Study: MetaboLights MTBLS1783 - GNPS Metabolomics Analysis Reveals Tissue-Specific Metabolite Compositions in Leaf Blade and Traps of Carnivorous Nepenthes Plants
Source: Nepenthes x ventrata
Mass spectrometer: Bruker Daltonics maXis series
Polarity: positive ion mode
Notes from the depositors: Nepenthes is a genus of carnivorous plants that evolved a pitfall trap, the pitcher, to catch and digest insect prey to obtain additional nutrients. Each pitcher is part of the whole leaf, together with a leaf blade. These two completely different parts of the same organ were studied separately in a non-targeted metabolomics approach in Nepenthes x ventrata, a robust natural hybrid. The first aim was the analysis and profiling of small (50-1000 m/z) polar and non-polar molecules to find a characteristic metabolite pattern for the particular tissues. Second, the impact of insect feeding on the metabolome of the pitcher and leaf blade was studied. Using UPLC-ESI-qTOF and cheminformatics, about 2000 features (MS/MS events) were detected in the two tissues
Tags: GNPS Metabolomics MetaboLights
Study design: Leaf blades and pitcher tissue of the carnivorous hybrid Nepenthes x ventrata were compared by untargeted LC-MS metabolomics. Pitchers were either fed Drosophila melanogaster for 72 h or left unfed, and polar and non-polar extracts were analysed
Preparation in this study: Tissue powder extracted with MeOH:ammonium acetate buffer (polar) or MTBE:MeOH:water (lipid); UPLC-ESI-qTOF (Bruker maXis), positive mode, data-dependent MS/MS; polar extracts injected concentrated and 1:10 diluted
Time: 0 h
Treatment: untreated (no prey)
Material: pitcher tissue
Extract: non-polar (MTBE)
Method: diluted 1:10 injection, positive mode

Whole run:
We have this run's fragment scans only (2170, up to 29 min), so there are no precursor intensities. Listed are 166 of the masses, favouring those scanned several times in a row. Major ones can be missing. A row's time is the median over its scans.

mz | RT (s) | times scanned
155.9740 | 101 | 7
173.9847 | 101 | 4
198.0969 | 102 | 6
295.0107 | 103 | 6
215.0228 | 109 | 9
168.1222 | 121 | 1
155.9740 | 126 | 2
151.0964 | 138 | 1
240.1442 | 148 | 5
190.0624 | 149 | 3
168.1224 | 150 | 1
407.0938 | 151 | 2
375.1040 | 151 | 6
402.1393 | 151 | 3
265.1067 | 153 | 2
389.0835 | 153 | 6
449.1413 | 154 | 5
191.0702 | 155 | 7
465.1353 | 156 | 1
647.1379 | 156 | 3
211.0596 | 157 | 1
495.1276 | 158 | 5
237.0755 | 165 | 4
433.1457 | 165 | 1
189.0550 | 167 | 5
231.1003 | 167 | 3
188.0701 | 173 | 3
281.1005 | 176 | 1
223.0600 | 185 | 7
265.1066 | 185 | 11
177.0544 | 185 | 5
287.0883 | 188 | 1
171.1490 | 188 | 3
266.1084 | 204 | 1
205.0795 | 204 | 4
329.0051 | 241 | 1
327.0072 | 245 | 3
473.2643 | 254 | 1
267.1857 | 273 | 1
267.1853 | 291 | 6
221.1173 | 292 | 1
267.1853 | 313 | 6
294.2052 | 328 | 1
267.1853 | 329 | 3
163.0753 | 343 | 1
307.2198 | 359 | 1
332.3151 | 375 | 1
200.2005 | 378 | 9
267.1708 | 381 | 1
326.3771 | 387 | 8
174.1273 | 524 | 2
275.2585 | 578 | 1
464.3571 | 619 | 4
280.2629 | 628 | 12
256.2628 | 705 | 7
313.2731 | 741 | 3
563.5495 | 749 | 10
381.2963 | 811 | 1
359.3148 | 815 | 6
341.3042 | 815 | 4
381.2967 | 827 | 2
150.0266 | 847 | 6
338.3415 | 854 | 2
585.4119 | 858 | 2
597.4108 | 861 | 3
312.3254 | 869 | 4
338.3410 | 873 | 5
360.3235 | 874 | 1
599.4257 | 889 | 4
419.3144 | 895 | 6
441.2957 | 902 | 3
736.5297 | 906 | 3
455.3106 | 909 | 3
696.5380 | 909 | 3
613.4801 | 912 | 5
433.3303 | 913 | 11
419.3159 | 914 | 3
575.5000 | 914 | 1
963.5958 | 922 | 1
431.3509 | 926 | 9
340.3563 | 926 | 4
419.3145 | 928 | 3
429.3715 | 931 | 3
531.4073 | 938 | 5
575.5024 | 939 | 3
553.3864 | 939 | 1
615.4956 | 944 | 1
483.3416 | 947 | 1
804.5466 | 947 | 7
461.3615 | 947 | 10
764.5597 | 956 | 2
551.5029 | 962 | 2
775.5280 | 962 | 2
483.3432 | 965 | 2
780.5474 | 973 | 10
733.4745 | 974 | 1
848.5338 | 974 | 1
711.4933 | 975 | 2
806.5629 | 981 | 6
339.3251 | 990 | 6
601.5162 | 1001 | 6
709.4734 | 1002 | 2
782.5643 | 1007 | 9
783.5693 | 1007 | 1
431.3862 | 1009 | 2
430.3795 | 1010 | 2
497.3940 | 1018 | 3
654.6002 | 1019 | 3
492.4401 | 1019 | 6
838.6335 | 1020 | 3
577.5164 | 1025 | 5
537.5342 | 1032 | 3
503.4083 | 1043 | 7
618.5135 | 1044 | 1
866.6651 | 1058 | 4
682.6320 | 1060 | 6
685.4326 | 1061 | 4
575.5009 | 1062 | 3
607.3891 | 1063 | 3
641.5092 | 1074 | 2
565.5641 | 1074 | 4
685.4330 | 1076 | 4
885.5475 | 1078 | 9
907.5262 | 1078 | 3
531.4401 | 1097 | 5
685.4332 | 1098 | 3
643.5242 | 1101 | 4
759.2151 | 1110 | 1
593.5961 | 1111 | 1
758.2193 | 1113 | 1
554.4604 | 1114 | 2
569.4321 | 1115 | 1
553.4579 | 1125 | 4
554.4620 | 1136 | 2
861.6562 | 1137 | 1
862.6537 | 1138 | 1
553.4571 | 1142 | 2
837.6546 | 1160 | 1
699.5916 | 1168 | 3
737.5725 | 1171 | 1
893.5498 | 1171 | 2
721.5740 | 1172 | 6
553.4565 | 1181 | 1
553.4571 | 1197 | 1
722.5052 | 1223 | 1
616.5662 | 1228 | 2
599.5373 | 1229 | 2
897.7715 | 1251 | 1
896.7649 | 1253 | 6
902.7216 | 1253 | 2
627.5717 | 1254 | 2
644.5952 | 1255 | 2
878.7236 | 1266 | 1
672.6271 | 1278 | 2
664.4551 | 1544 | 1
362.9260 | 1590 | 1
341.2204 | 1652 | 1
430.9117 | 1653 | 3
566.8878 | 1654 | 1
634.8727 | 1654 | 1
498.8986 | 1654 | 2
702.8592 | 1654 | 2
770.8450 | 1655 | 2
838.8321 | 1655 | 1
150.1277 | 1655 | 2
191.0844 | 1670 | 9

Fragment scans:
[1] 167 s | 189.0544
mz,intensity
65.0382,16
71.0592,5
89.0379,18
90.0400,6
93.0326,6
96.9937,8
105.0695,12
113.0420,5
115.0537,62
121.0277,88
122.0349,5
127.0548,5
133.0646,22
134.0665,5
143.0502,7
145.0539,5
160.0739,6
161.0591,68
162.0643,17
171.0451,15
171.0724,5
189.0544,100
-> Level 3: C11H8O3 | [M+H]+ | Plumbagin or isomer | CC1=CC(=O)c2c(O)cccc2C1=O. Compound class: Naphthalenes.
Peak formulas, by exact mass:
115.0537 C9H7+ (C2H2O3 lost)
121.0277 C7H5O2+ (C4H4O lost)
133.0646 C9H9O+ (C2O2 lost)
161.0591 C10H9O2+ (CO lost)
189.0544 C11H9O3+ (precursor)

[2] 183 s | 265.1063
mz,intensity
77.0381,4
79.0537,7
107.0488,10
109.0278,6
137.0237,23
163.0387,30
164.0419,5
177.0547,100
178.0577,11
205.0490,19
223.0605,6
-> Ion C14H17O5+, likely [M+H]+ of C14H16O5; structure open.
Peak formulas, by exact mass:
77.0381 C6H5+ (C8H12O5 lost)
79.0537 C6H7+ (C8H10O5 lost)
107.0488 C7H7O+ (C7H10O4 lost)
109.0278 C6H5O2+ (C8H12O3 lost)
137.0237 C7H5O3+ (C7H12O2 lost)
163.0387 C9H7O3+ (C5H10O2 lost)
177.0547 C10H9O3+ (C4H8O2 lost)
205.0490 C11H9O4+ (C3H8O lost)
223.0605 C11H11O5+ (C3H6 lost)

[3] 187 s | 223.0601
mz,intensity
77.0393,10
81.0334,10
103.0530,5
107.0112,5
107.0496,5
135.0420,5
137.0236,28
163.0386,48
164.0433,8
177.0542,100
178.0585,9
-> Ion C11H11O5+, likely [M+H]+ of C11H10O5; structure open.
Peak formulas, by exact mass:
77.0393 C6H5+ (C5H6O5 lost)
81.0334 C5H5O+ (C6H6O4 lost)
103.0530 C8H7+ (C3H4O5 lost)
107.0496 C7H7O+ (C4H4O4 lost)
137.0236 C7H5O3+ (C4H6O2 lost)
163.0386 C9H7O3+ (C2H4O2 lost)
177.0542 C10H9O3+ (CH2O2 lost)

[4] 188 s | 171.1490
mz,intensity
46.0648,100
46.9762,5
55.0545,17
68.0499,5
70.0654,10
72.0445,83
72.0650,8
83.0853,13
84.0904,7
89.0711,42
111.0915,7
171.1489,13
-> 3-Cyclohexyl-1,1-dimethylurea, CN(C)C(=O)NC1CCCCC1; C9H18N2O, [M+H]+. No standard was run. Class: Organic carbonic acids and derivatives.
Candidates for C9H18N2O [M+H]+, with the chance of each:
90% 3-Cyclohexyl-1,1-dimethylurea, CN(C)C(=O)NC1CCCCC1
10% none of these
Peak formulas, by exact mass:
46.0648 C2H8N+ (C7H11NO lost)
55.0545 C4H7+ (C5H12N2O lost)
68.0499 C4H6N+ (C5H13NO lost)
70.0654 C4H8N+ (C5H11NO lost)
72.0445 C3H6NO+ (C6H13N lost)
83.0853 C6H11+ (*C1CCCCC1)
89.0711 C3H9N2O+ (C6H10 lost)
111.0915 C6H11N2+ (C3H8O lost)
171.1489 C9H19N2O+ (precursor)

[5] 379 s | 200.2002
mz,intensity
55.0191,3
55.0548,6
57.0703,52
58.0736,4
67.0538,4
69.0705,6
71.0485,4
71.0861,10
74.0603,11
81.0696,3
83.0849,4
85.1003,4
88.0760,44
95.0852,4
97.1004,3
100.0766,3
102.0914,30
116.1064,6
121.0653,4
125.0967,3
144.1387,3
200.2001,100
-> Likely Dodecanamide, CCCCCCCCCCCC(N)=O or a close isomer (C12H25NO, [M+H]+). Class: Fatty Acyls.
Peak formulas, by exact mass:
55.0548 C4H7+ (C8H19NO lost)
57.0703 C4H9+ (C8H17NO lost)
67.0538 C5H7+
69.0705 C5H9+ (C7H17NO lost)
71.0485 C4H7O+ (C8H19N lost)
71.0861 C5H11+ (C7H15NO lost)
74.0603 C3H8NO+ (C9H18 lost)
81.0696 C6H9+
83.0849 C6H11+ (C6H15NO lost)
85.1003 C6H13+ (C6H13NO lost)
88.0760 C4H10NO+ (C8H16 lost)
95.0852 C7H11+
97.1004 C7H13+ (C5H13NO lost)
100.0766 C5H10NO+ (C7H16 lost)
102.0914 C5H12NO+ (C7H14 lost)
116.1064 C6H14NO+ (C6H12 lost)
144.1387 C8H18NO+ (C4H8 lost)
200.2001 C12H26NO+ (precursor)

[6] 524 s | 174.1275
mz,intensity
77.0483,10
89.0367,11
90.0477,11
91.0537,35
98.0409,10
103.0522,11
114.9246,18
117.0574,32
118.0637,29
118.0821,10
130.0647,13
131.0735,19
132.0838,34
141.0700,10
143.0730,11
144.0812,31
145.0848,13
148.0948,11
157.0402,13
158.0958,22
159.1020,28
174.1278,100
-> Tentatively 2,2,4-Trimethyl-1,2-dihydroquinoline, CC1=CC(C)(C)Nc2ccccc21 (C12H15N, [M+H]+).

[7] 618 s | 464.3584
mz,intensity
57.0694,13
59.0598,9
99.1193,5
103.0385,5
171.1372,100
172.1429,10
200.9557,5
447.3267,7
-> Likely Tetraethylene glycol di(2-ethylhexanoate), CCCCC(CC)C(=O)OCCOCCOCCOCCOC(=O)C(CC)CCCC (C24H46O7, [M+NH4]+). Class: Fatty Acyls. A better scan would help confirm this.
Candidates for C24H46O7 [M+NH4]+, with the chance of each:
85% Tetraethylene glycol di(2-ethylhexanoate), CCCCC(CC)C(=O)OCCOCCOCCOCCOC(=O)C(CC)CCCC
15% none of these
Peak formulas, by exact mass:
57.0694 C4H9+ (*CCCC)
103.0385 C4H7O3+
171.1372 C10H19O2+ (*CCOC(=O)C(CC)CCCC)

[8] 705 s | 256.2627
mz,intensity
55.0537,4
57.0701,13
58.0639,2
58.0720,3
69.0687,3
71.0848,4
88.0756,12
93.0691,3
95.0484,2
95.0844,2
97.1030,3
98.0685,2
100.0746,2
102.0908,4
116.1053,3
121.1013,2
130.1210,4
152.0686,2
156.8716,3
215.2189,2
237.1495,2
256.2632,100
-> Ion C16H34NO+, likely [M+H]+ of C16H33NO; structure open.
Candidates for C16H33NO [M+H]+, with the chance of each:
17% Palmitamide, CCCCCCCCCCCCCCCC(N)=O
4% N-ethyltetradecanamide, CCCCCCCCCCCCCC(=O)NCC
79% none of these
Peak formulas, by exact mass:
55.0537 C4H7+
57.0701 C4H9+ (C12H25NO lost)
58.0639 C3H8N+ (C13H26O lost)
69.0687 C5H9+ (C11H25NO lost)
71.0848 C5H11+ (C11H23NO lost)
88.0756 C4H10NO+ (C12H24 lost)
93.0691 C7H9+
95.0844 C7H11+
100.0746 C5H10NO+ (C11H24 lost)
102.0908 C5H12NO+ (C11H22 lost)
121.1013 C9H13+
256.2632 C16H34NO+ (precursor)

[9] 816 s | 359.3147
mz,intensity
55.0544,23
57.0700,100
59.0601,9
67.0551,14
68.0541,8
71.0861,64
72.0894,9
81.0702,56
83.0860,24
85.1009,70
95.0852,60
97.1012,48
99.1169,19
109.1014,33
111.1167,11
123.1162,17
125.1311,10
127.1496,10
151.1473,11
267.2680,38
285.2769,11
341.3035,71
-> MG 18:0, C21H42O4, [M+H]+ (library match). Branching and the place of the chain on the backbone are not determined. Compound class: monoacylglycerol.
Peak formulas, by exact mass:
55.0544 C4H7+
57.0700 C4H9+
67.0551 C5H7+
71.0861 C5H11+
81.0702 C6H9+
83.0860 C6H11+
85.1009 C6H13+
95.0852 C7H11+
97.1012 C7H13+
99.1169 C7H15+
109.1014 C8H13+
111.1167 C8H15+
123.1162 C9H15+
151.1473 C11H19+
267.2680 C18H35O+ (C3H8O3 lost)
285.2769 C18H37O2+ (C3H6O2 lost)
341.3035 C21H41O3+ (H2O lost)

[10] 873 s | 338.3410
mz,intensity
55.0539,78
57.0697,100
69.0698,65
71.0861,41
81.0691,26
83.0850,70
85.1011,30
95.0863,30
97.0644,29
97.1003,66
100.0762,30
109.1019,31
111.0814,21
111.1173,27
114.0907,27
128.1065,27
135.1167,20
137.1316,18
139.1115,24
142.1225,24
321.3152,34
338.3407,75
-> FA 22:1 amide, C22H43NO, [M+H]+ (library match). (fatty acid amide).
Peak formulas, by exact mass:
55.0539 C4H7+
57.0697 C4H9+
69.0698 C5H9+
71.0861 C5H11+
81.0691 C6H9+
83.0850 C6H11+
85.1011 C6H13+
95.0863 C7H11+
97.0644 C6H9O+
97.1003 C7H13+
100.0762 C5H10NO+
109.1019 C8H13+
111.0814 C7H11O+
111.1173 C8H15+
114.0907 C6H12NO+
128.1065 C7H14NO+
135.1167 C10H15+
137.1316 C10H17+
139.1115 C9H15O+ (C13H29N lost)
142.1225 C8H16NO+ (C14H28 lost)
321.3152 C22H41O+ (NH3 lost)
338.3407 C22H44NO+ (precursor)

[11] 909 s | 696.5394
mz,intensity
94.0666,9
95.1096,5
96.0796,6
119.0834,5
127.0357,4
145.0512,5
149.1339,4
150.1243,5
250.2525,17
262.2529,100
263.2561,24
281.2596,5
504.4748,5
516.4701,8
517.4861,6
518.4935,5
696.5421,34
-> Likely the lipid HexCer 34:3;O2 (C40H73NO8, [M+H]+).
Peak formulas, by exact mass:
96.0796 C6H10N+
250.2525 C17H32N+
262.2529 C18H32N+
504.4748 C33H62NO2+ (C7H12O6 lost)
518.4935 C34H64NO2+ (C6H10O6 lost)
696.5421 C40H74NO8+ (precursor)

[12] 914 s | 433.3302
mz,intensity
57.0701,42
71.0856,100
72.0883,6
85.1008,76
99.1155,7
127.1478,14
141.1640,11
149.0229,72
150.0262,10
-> Ion C27H45O4+, likely [M+H]+ of C27H44O4; structure open. Class: Benzene and substituted derivatives.
Candidates for C27H44O4 [M+H]+, with the chance of each:
14% CC(C)CCCCCCCOC(=O)c1ccccc1C(=O)OCCCCCCC(C)C
9% 2-O-decyl 1-O-nonyl benzene-1,2-dicarboxylate, CCCCCCCCCCOC(=O)c1ccccc1C(=O)OCCCCCCCCC
77% none of these
Peak formulas, by exact mass:
57.0701 C4H9+
71.0856 C5H11+
85.1008 C6H13+
127.1478 C9H19+
141.1640 C10H21+
149.0229 C8H5O3+

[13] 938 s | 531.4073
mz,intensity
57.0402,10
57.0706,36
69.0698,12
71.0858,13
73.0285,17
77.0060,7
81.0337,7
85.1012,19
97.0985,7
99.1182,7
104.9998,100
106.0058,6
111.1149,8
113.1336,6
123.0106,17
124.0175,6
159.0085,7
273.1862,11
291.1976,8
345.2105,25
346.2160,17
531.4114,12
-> [M+H]+ of C30H58O5S; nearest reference CCCCCCCCCCCCOC(=O)CCSCCC(=O)OCCCCCCC(O)CCCCC, or a close isomer. Chain, branch and double-bond positions are not determined. Class: Carboxylic acids and derivatives.
Peak formulas, by exact mass:
71.0858 C5H11+
73.0285 C3H5O2+
77.0060 C2H5OS+
85.1012 C6H13+
104.9998 C3H5O2S+
123.0106 C3H7O3S+
291.1976 C15H31O3S+
345.2105 C18H33O4S+ (C12H26O lost)
531.4114 C30H59O5S+ (precursor)

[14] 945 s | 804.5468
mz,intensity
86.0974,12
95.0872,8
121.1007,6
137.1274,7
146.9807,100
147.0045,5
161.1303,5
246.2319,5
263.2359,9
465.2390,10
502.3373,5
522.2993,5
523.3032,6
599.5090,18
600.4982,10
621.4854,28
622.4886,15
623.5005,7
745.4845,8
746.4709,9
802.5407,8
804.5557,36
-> [M+Na]+ of PC 36:4, C44H80NO8P.
Peak formulas, by exact mass:
86.0974 C5H12N+
121.1007 C9H13+
146.9807 C2H5NaO4P+
599.5090 C34H73NaO4P+
622.4886 C35H70NNaO4P+ (C9H10O4 lost)
746.4709 C40H70NNaO8P+ (C4H10 lost)
804.5557 C44H80NNaO8P+ (precursor)

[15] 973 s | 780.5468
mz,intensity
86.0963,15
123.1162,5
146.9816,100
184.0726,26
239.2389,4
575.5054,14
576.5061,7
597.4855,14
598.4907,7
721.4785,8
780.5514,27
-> Ion C42H80NNaO8P+, likely [M+Na]+ of C42H80NO8P; structure open. Class: Glycerophospholipids.
Peak formulas, by exact mass:
86.0963 C5H12N+
123.1162 C9H15+
146.9816 C2H5NaO4P+
721.4785 C39H71NaO8P+ (C3H9N lost)
780.5514 C42H80NNaO8P+ (precursor)

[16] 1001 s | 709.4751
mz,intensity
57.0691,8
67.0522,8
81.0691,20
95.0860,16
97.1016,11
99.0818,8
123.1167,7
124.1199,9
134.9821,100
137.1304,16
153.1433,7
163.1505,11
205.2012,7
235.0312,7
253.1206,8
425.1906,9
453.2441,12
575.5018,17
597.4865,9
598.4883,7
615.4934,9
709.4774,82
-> Likely CCCCCC=CCC=CCCCCCCCC(=O)OC(COC(=O)CCCCCCCCCCCCCCC)COP(=O)(O)OC or a close isomer (C38H71O8P, [M+Na]+). Class: Glycerophospholipids.
Candidates for C38H71O8P [M+Na]+, with the chance of each:
10% CCCCCC=CCC=CCCCCCCCC(=O)OC(COC(=O)CCCCCCCCCCCCCCC)COP(=O)(O)OC
8% CCCCCC=CCC=CCCCCCCCCCC(=O)OC(COC(=O)CCCCCCCCCCCCC)COP(=O)(O)OC
7% CCCCCCC=CCC=CCCCCCCCC(=O)OC(COC(=O)CCCCCCCCCCCCCC)COP(=O)(O)OC
6% CCCCCC=CCC=CCCCCCCCCCCCC(=O)OC(COC(=O)CCCCCCCCCCC)COP(=O)(O)OC
5% CCCCCCC=CCC=CCCCCCCCCCC(=O)OC(COC(=O)CCCCCCCCCCCC)COP(=O)(O)OC
64% none of these
Peak formulas, by exact mass:
57.0691 C4H9+
81.0691 C6H9+
95.0860 C7H11+
97.1016 C7H13+
123.1167 C9H15+
134.9821 CH5NaO4P+
615.4934 C37H68NaO5+ (CH3O3P lost)
709.4774 C38H71NaO8P+ (precursor)

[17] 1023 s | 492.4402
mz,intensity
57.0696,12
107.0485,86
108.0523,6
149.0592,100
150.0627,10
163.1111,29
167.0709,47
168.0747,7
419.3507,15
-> [M+NH4]+ of C31H54O3; a weak lead is octadecyl 3-(3-tert-butyl-4-hydroxyphenyl)propanoate, CCCCCCCCCCCCCCCCCCOC(=O)CCc1ccc(O)c(C(C)(C)C)c1 or something close to it. Class: Fatty Acyls.
Peak formulas, by exact mass:
57.0696 C4H9+
107.0485 C7H7O+
149.0592 C9H9O2+
163.1111 C11H15O+
167.0709 C9H11O3+
419.3507 C27H47O3+ (C4H11N lost)

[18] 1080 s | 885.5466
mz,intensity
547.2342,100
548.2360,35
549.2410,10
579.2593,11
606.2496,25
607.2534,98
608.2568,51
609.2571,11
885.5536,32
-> Ion C55H73N4O6+, likely [M+H]+ of C55H72N4O6; structure open. Class: Tetrapyrroles and derivatives.
Peak formulas, by exact mass:
547.2342 C33H31N4O4+
579.2593 C34H35N4O5+
606.2496 C35H34N4O6+•
607.2534 C35H35N4O6+
885.5536 C55H73N4O6+ (precursor)

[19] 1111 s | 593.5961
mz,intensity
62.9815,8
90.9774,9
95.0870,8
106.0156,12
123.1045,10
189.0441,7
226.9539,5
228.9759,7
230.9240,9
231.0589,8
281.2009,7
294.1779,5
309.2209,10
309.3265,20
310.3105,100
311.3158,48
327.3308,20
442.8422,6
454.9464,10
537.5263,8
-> [M+H]+ of C38H76N2O2; a weak lead is CCCCCCCCCCCCCCCCCC(=O)NCCNC(=O)CCCCCCCCCCCCCCCCC or something close to it.
Peak formulas, by exact mass:
309.3265 C20H41N2+
310.3105 C20H40NO+

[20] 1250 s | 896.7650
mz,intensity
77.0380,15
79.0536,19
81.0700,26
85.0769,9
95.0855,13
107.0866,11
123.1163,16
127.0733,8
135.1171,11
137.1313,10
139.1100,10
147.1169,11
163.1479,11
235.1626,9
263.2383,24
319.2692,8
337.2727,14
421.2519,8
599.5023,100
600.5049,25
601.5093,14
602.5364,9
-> Lipid: TG 54:6 (C57H98O6, [M+NH4]+).
Peak formulas, by exact mass:
77.0380 C6H5+
79.0536 C6H7+
81.0700 C6H9+
95.0855 C7H11+
123.1163 C9H15+
135.1171 C10H15+
137.1313 C10H17+
147.1169 C11H15+
163.1479 C12H19+
263.2383 C18H31O+
337.2727 C21H37O3+
599.5023 C39H67O4+
602.5364 C35H72NO6+

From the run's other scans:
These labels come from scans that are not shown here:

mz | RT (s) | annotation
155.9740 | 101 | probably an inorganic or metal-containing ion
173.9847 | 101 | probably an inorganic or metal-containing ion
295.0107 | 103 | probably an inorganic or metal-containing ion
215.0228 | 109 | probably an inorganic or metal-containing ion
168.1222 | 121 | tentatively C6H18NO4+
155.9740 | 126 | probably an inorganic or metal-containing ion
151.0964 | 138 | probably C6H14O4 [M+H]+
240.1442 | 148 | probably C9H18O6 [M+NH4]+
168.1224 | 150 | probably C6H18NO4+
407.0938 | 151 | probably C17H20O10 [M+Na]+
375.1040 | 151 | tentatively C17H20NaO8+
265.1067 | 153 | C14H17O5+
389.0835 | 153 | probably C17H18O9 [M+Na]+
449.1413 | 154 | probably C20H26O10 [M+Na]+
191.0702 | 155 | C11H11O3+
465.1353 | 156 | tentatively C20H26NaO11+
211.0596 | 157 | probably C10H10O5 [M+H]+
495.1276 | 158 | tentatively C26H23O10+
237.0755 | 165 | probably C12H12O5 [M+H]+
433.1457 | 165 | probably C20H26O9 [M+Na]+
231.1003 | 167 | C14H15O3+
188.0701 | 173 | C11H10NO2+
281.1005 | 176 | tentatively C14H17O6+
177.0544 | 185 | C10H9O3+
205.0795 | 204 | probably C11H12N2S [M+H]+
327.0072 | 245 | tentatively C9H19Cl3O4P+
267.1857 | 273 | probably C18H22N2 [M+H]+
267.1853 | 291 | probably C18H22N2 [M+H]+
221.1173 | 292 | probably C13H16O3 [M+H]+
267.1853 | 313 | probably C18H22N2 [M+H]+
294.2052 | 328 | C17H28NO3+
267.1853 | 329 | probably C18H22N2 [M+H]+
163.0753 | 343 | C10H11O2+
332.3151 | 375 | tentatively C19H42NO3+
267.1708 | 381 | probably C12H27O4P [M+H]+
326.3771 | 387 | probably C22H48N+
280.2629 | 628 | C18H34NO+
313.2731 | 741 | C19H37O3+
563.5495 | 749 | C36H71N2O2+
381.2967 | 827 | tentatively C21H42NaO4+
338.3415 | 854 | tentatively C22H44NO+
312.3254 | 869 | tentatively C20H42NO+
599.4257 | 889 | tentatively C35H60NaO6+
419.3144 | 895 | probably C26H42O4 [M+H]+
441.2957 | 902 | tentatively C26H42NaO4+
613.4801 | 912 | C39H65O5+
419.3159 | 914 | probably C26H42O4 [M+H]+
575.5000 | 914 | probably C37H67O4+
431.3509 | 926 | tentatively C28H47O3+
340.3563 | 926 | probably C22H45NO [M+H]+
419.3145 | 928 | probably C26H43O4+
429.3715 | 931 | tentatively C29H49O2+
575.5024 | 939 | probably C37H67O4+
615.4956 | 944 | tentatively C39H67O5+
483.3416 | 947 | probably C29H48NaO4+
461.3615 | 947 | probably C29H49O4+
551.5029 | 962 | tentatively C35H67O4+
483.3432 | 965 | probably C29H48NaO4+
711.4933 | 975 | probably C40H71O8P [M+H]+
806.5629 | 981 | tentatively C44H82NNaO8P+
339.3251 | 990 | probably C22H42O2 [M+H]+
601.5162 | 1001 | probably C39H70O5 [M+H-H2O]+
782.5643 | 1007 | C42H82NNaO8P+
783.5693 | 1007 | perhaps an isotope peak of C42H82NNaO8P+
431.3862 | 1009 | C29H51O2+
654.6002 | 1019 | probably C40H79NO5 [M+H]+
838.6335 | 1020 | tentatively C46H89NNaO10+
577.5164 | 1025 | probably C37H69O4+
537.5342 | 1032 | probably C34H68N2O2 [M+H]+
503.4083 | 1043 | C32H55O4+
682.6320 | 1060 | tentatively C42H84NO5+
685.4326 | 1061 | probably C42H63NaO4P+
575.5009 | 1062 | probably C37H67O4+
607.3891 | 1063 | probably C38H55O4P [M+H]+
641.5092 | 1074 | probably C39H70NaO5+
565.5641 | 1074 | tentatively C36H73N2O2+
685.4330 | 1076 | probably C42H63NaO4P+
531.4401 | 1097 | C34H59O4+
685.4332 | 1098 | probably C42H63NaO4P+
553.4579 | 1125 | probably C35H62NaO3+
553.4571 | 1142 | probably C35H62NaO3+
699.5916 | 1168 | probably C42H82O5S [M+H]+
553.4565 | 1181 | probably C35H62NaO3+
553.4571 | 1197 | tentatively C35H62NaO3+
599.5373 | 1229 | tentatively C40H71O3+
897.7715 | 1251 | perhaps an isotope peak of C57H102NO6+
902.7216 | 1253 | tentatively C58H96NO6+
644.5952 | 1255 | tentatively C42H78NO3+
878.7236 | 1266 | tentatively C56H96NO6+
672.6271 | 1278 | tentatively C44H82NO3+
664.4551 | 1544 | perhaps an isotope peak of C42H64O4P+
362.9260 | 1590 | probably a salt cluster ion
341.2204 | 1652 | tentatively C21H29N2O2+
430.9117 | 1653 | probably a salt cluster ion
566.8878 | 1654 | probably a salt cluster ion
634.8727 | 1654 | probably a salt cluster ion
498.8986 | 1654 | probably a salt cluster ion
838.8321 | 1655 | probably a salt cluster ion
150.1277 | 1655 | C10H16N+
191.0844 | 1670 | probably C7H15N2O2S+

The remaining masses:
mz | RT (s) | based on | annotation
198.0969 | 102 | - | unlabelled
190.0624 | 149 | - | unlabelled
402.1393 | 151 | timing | probably [M+NH4]+ of the molecule that gives 407.0938 (C17H20O10)
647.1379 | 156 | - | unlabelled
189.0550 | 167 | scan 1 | tentatively Plumbagin or an isomer, C11H8O3 [M+H]+
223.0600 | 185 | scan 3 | probably C11H10O5 [M+H]+
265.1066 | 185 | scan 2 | probably C14H16O5 [M+H]+
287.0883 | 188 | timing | probably [M+Na]+ of the molecule that gives 265.1066 (C14H16O5)
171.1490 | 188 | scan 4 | 3-Cyclohexyl-1,1-dimethylurea, C9H18N2O [M+H]+
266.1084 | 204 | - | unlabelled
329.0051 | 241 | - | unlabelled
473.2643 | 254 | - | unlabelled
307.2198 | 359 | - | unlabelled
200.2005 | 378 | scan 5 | likely Dodecanamide or an isomer, C12H25NO [M+H]+, usually a lab contaminant
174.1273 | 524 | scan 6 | tentatively 2,2,4-Trimethyl-1,2-dihydroquinoline, C12H15N [M+H]+, usually a lab contaminant
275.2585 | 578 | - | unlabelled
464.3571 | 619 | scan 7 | likely Tetraethylene glycol di(2-ethylhexanoate), C24H46O7 [M+NH4]+, usually a lab contaminant
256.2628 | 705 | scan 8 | probably C16H33NO [M+H]+
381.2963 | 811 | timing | probably [M+Na]+ of the molecule that gives 359.3148 (putatively MG 18:0)
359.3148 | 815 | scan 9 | putatively MG 18:0, C21H42O4 [M+H]+
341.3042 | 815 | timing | probably [M+H-H2O]+ of the molecule that gives 359.3148 (putatively MG 18:0)
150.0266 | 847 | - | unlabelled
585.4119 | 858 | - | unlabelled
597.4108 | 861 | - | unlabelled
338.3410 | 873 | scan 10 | putatively FA 22:1 amide, C22H43NO [M+H]+, usually a lab contaminant
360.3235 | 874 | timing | probably [M+Na]+ of the molecule that gives 338.3410 (putatively FA 22:1 amide), usually a lab contaminant
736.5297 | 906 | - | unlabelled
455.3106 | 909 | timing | probably [M+Na]+ of the molecule that gives 433.3303 (C27H44O4)
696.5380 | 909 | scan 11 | likely HexCer 34:3;O2, C40H73NO8 [M+H]+
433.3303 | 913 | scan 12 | probably C27H44O4 [M+H]+
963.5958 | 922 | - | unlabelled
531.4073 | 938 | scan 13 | tentatively CCCCCCCCCCCCOC(=O)CCSCCC(=O)OCCCCCCC(O)CCCCC or an isomer, C30H58O5S [M+H]+, usually a lab contaminant
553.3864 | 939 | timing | probably [M+Na]+ of the molecule that gives 531.4073 (tentatively CCCCCCCCCCCCOC(=O)CCSCCC(=O)OCCCCCCC(O)CCCCC or an isomer), usually a lab contaminant
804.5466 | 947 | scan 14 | PC 36:4, C44H80NO8P [M+Na]+
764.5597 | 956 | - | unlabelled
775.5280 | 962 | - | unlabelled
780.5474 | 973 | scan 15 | probably C42H80NO8P [M+Na]+
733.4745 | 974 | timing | probably [M+Na]+ of the molecule that gives 711.4933 (C40H71O8P)
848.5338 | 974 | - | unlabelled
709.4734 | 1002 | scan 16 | likely CCCCCC=CCC=CCCCCCCCC(=O)OC(COC(=O)CCCCCCCCCCCCCCC)COP(=O)(O)OC or an isomer, C38H71O8P [M+Na]+
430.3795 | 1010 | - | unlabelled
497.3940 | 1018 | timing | probably [M+Na]+ of the molecule that gives 492.4401 (C31H54O3), usually a lab contaminant
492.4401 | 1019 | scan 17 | tentatively octadecyl 3-(3-tert-butyl-4-hydroxyphenyl)propanoate or an isomer, C31H54O3 [M+NH4]+, usually a lab contaminant
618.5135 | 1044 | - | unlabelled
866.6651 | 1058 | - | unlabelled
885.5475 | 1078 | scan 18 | probably C55H72N4O6 [M+H]+
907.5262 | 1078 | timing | probably [M+Na]+ of the molecule that gives 885.5475 (C55H72N4O6)
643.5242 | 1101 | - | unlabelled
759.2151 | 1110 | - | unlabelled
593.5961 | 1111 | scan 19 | tentatively CCCCCCCCCCCCCCCCCC(=O)NCCNC(=O)CCCCCCCCCCCCCCCCC or an isomer, C38H76N2O2 [M+H]+, usually a lab contaminant
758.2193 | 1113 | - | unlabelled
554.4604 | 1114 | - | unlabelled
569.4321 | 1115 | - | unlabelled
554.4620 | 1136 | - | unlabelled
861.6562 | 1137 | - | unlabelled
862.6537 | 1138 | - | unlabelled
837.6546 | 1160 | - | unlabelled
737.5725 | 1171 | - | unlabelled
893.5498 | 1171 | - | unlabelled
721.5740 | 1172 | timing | probably [M+Na]+ of the molecule that gives 699.5916 (C42H82O5S)
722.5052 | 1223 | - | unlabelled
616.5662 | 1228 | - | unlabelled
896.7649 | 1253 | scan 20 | TG 54:6, C57H98O6 [M+NH4]+
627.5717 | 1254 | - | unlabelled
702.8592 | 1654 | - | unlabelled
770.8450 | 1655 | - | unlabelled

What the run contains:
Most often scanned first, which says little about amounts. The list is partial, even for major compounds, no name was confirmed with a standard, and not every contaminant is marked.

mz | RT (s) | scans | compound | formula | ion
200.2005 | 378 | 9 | likely Dodecanamide or an isomer, usually a lab contaminant | C12H25NO | [M+H]+
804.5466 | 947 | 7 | PC 36:4 | C44H80NO8P | [M+Na]+
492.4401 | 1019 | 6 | tentatively octadecyl 3-(3-tert-butyl-4-hydroxyphenyl)propanoate or an isomer, usually a lab contaminant | C31H54O3 | [M+NH4]+
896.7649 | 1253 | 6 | TG 54:6 | C57H98O6 | [M+NH4]+
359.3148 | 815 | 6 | putatively MG 18:0 | C21H42O4 | [M+H]+
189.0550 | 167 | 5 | tentatively Plumbagin or an isomer | C11H8O3 | [M+H]+
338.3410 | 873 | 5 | putatively FA 22:1 amide, usually a lab contaminant | C22H43NO | [M+H]+
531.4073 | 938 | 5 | tentatively CCCCCCCCCCCCOC(=O)CCSCCC(=O)OCCCCCCC(O)CCCCC or an isomer, usually a lab contaminant | C30H58O5S | [M+H]+
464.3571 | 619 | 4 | likely Tetraethylene glycol di(2-ethylhexanoate), usually a lab contaminant | C24H46O7 | [M+NH4]+
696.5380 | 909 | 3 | likely HexCer 34:3;O2 | C40H73NO8 | [M+H]+
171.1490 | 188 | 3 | 3-Cyclohexyl-1,1-dimethylurea | C9H18N2O | [M+H]+
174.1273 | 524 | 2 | tentatively 2,2,4-Trimethyl-1,2-dihydroquinoline, usually a lab contaminant | C12H15N | [M+H]+
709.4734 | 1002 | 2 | likely CCCCCC=CCC=CCCCCCCCC(=O)OC(COC(=O)CCCCCCCCCCCCCCC)COP(=O)(O)OC or an isomer | C38H71O8P | [M+Na]+
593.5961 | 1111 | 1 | tentatively CCCCCCCCCCCCCCCCCC(=O)NCCNC(=O)CCCCCCCCCCCCCCCCC or an isomer, usually a lab contaminant | C38H76N2O2 | [M+H]+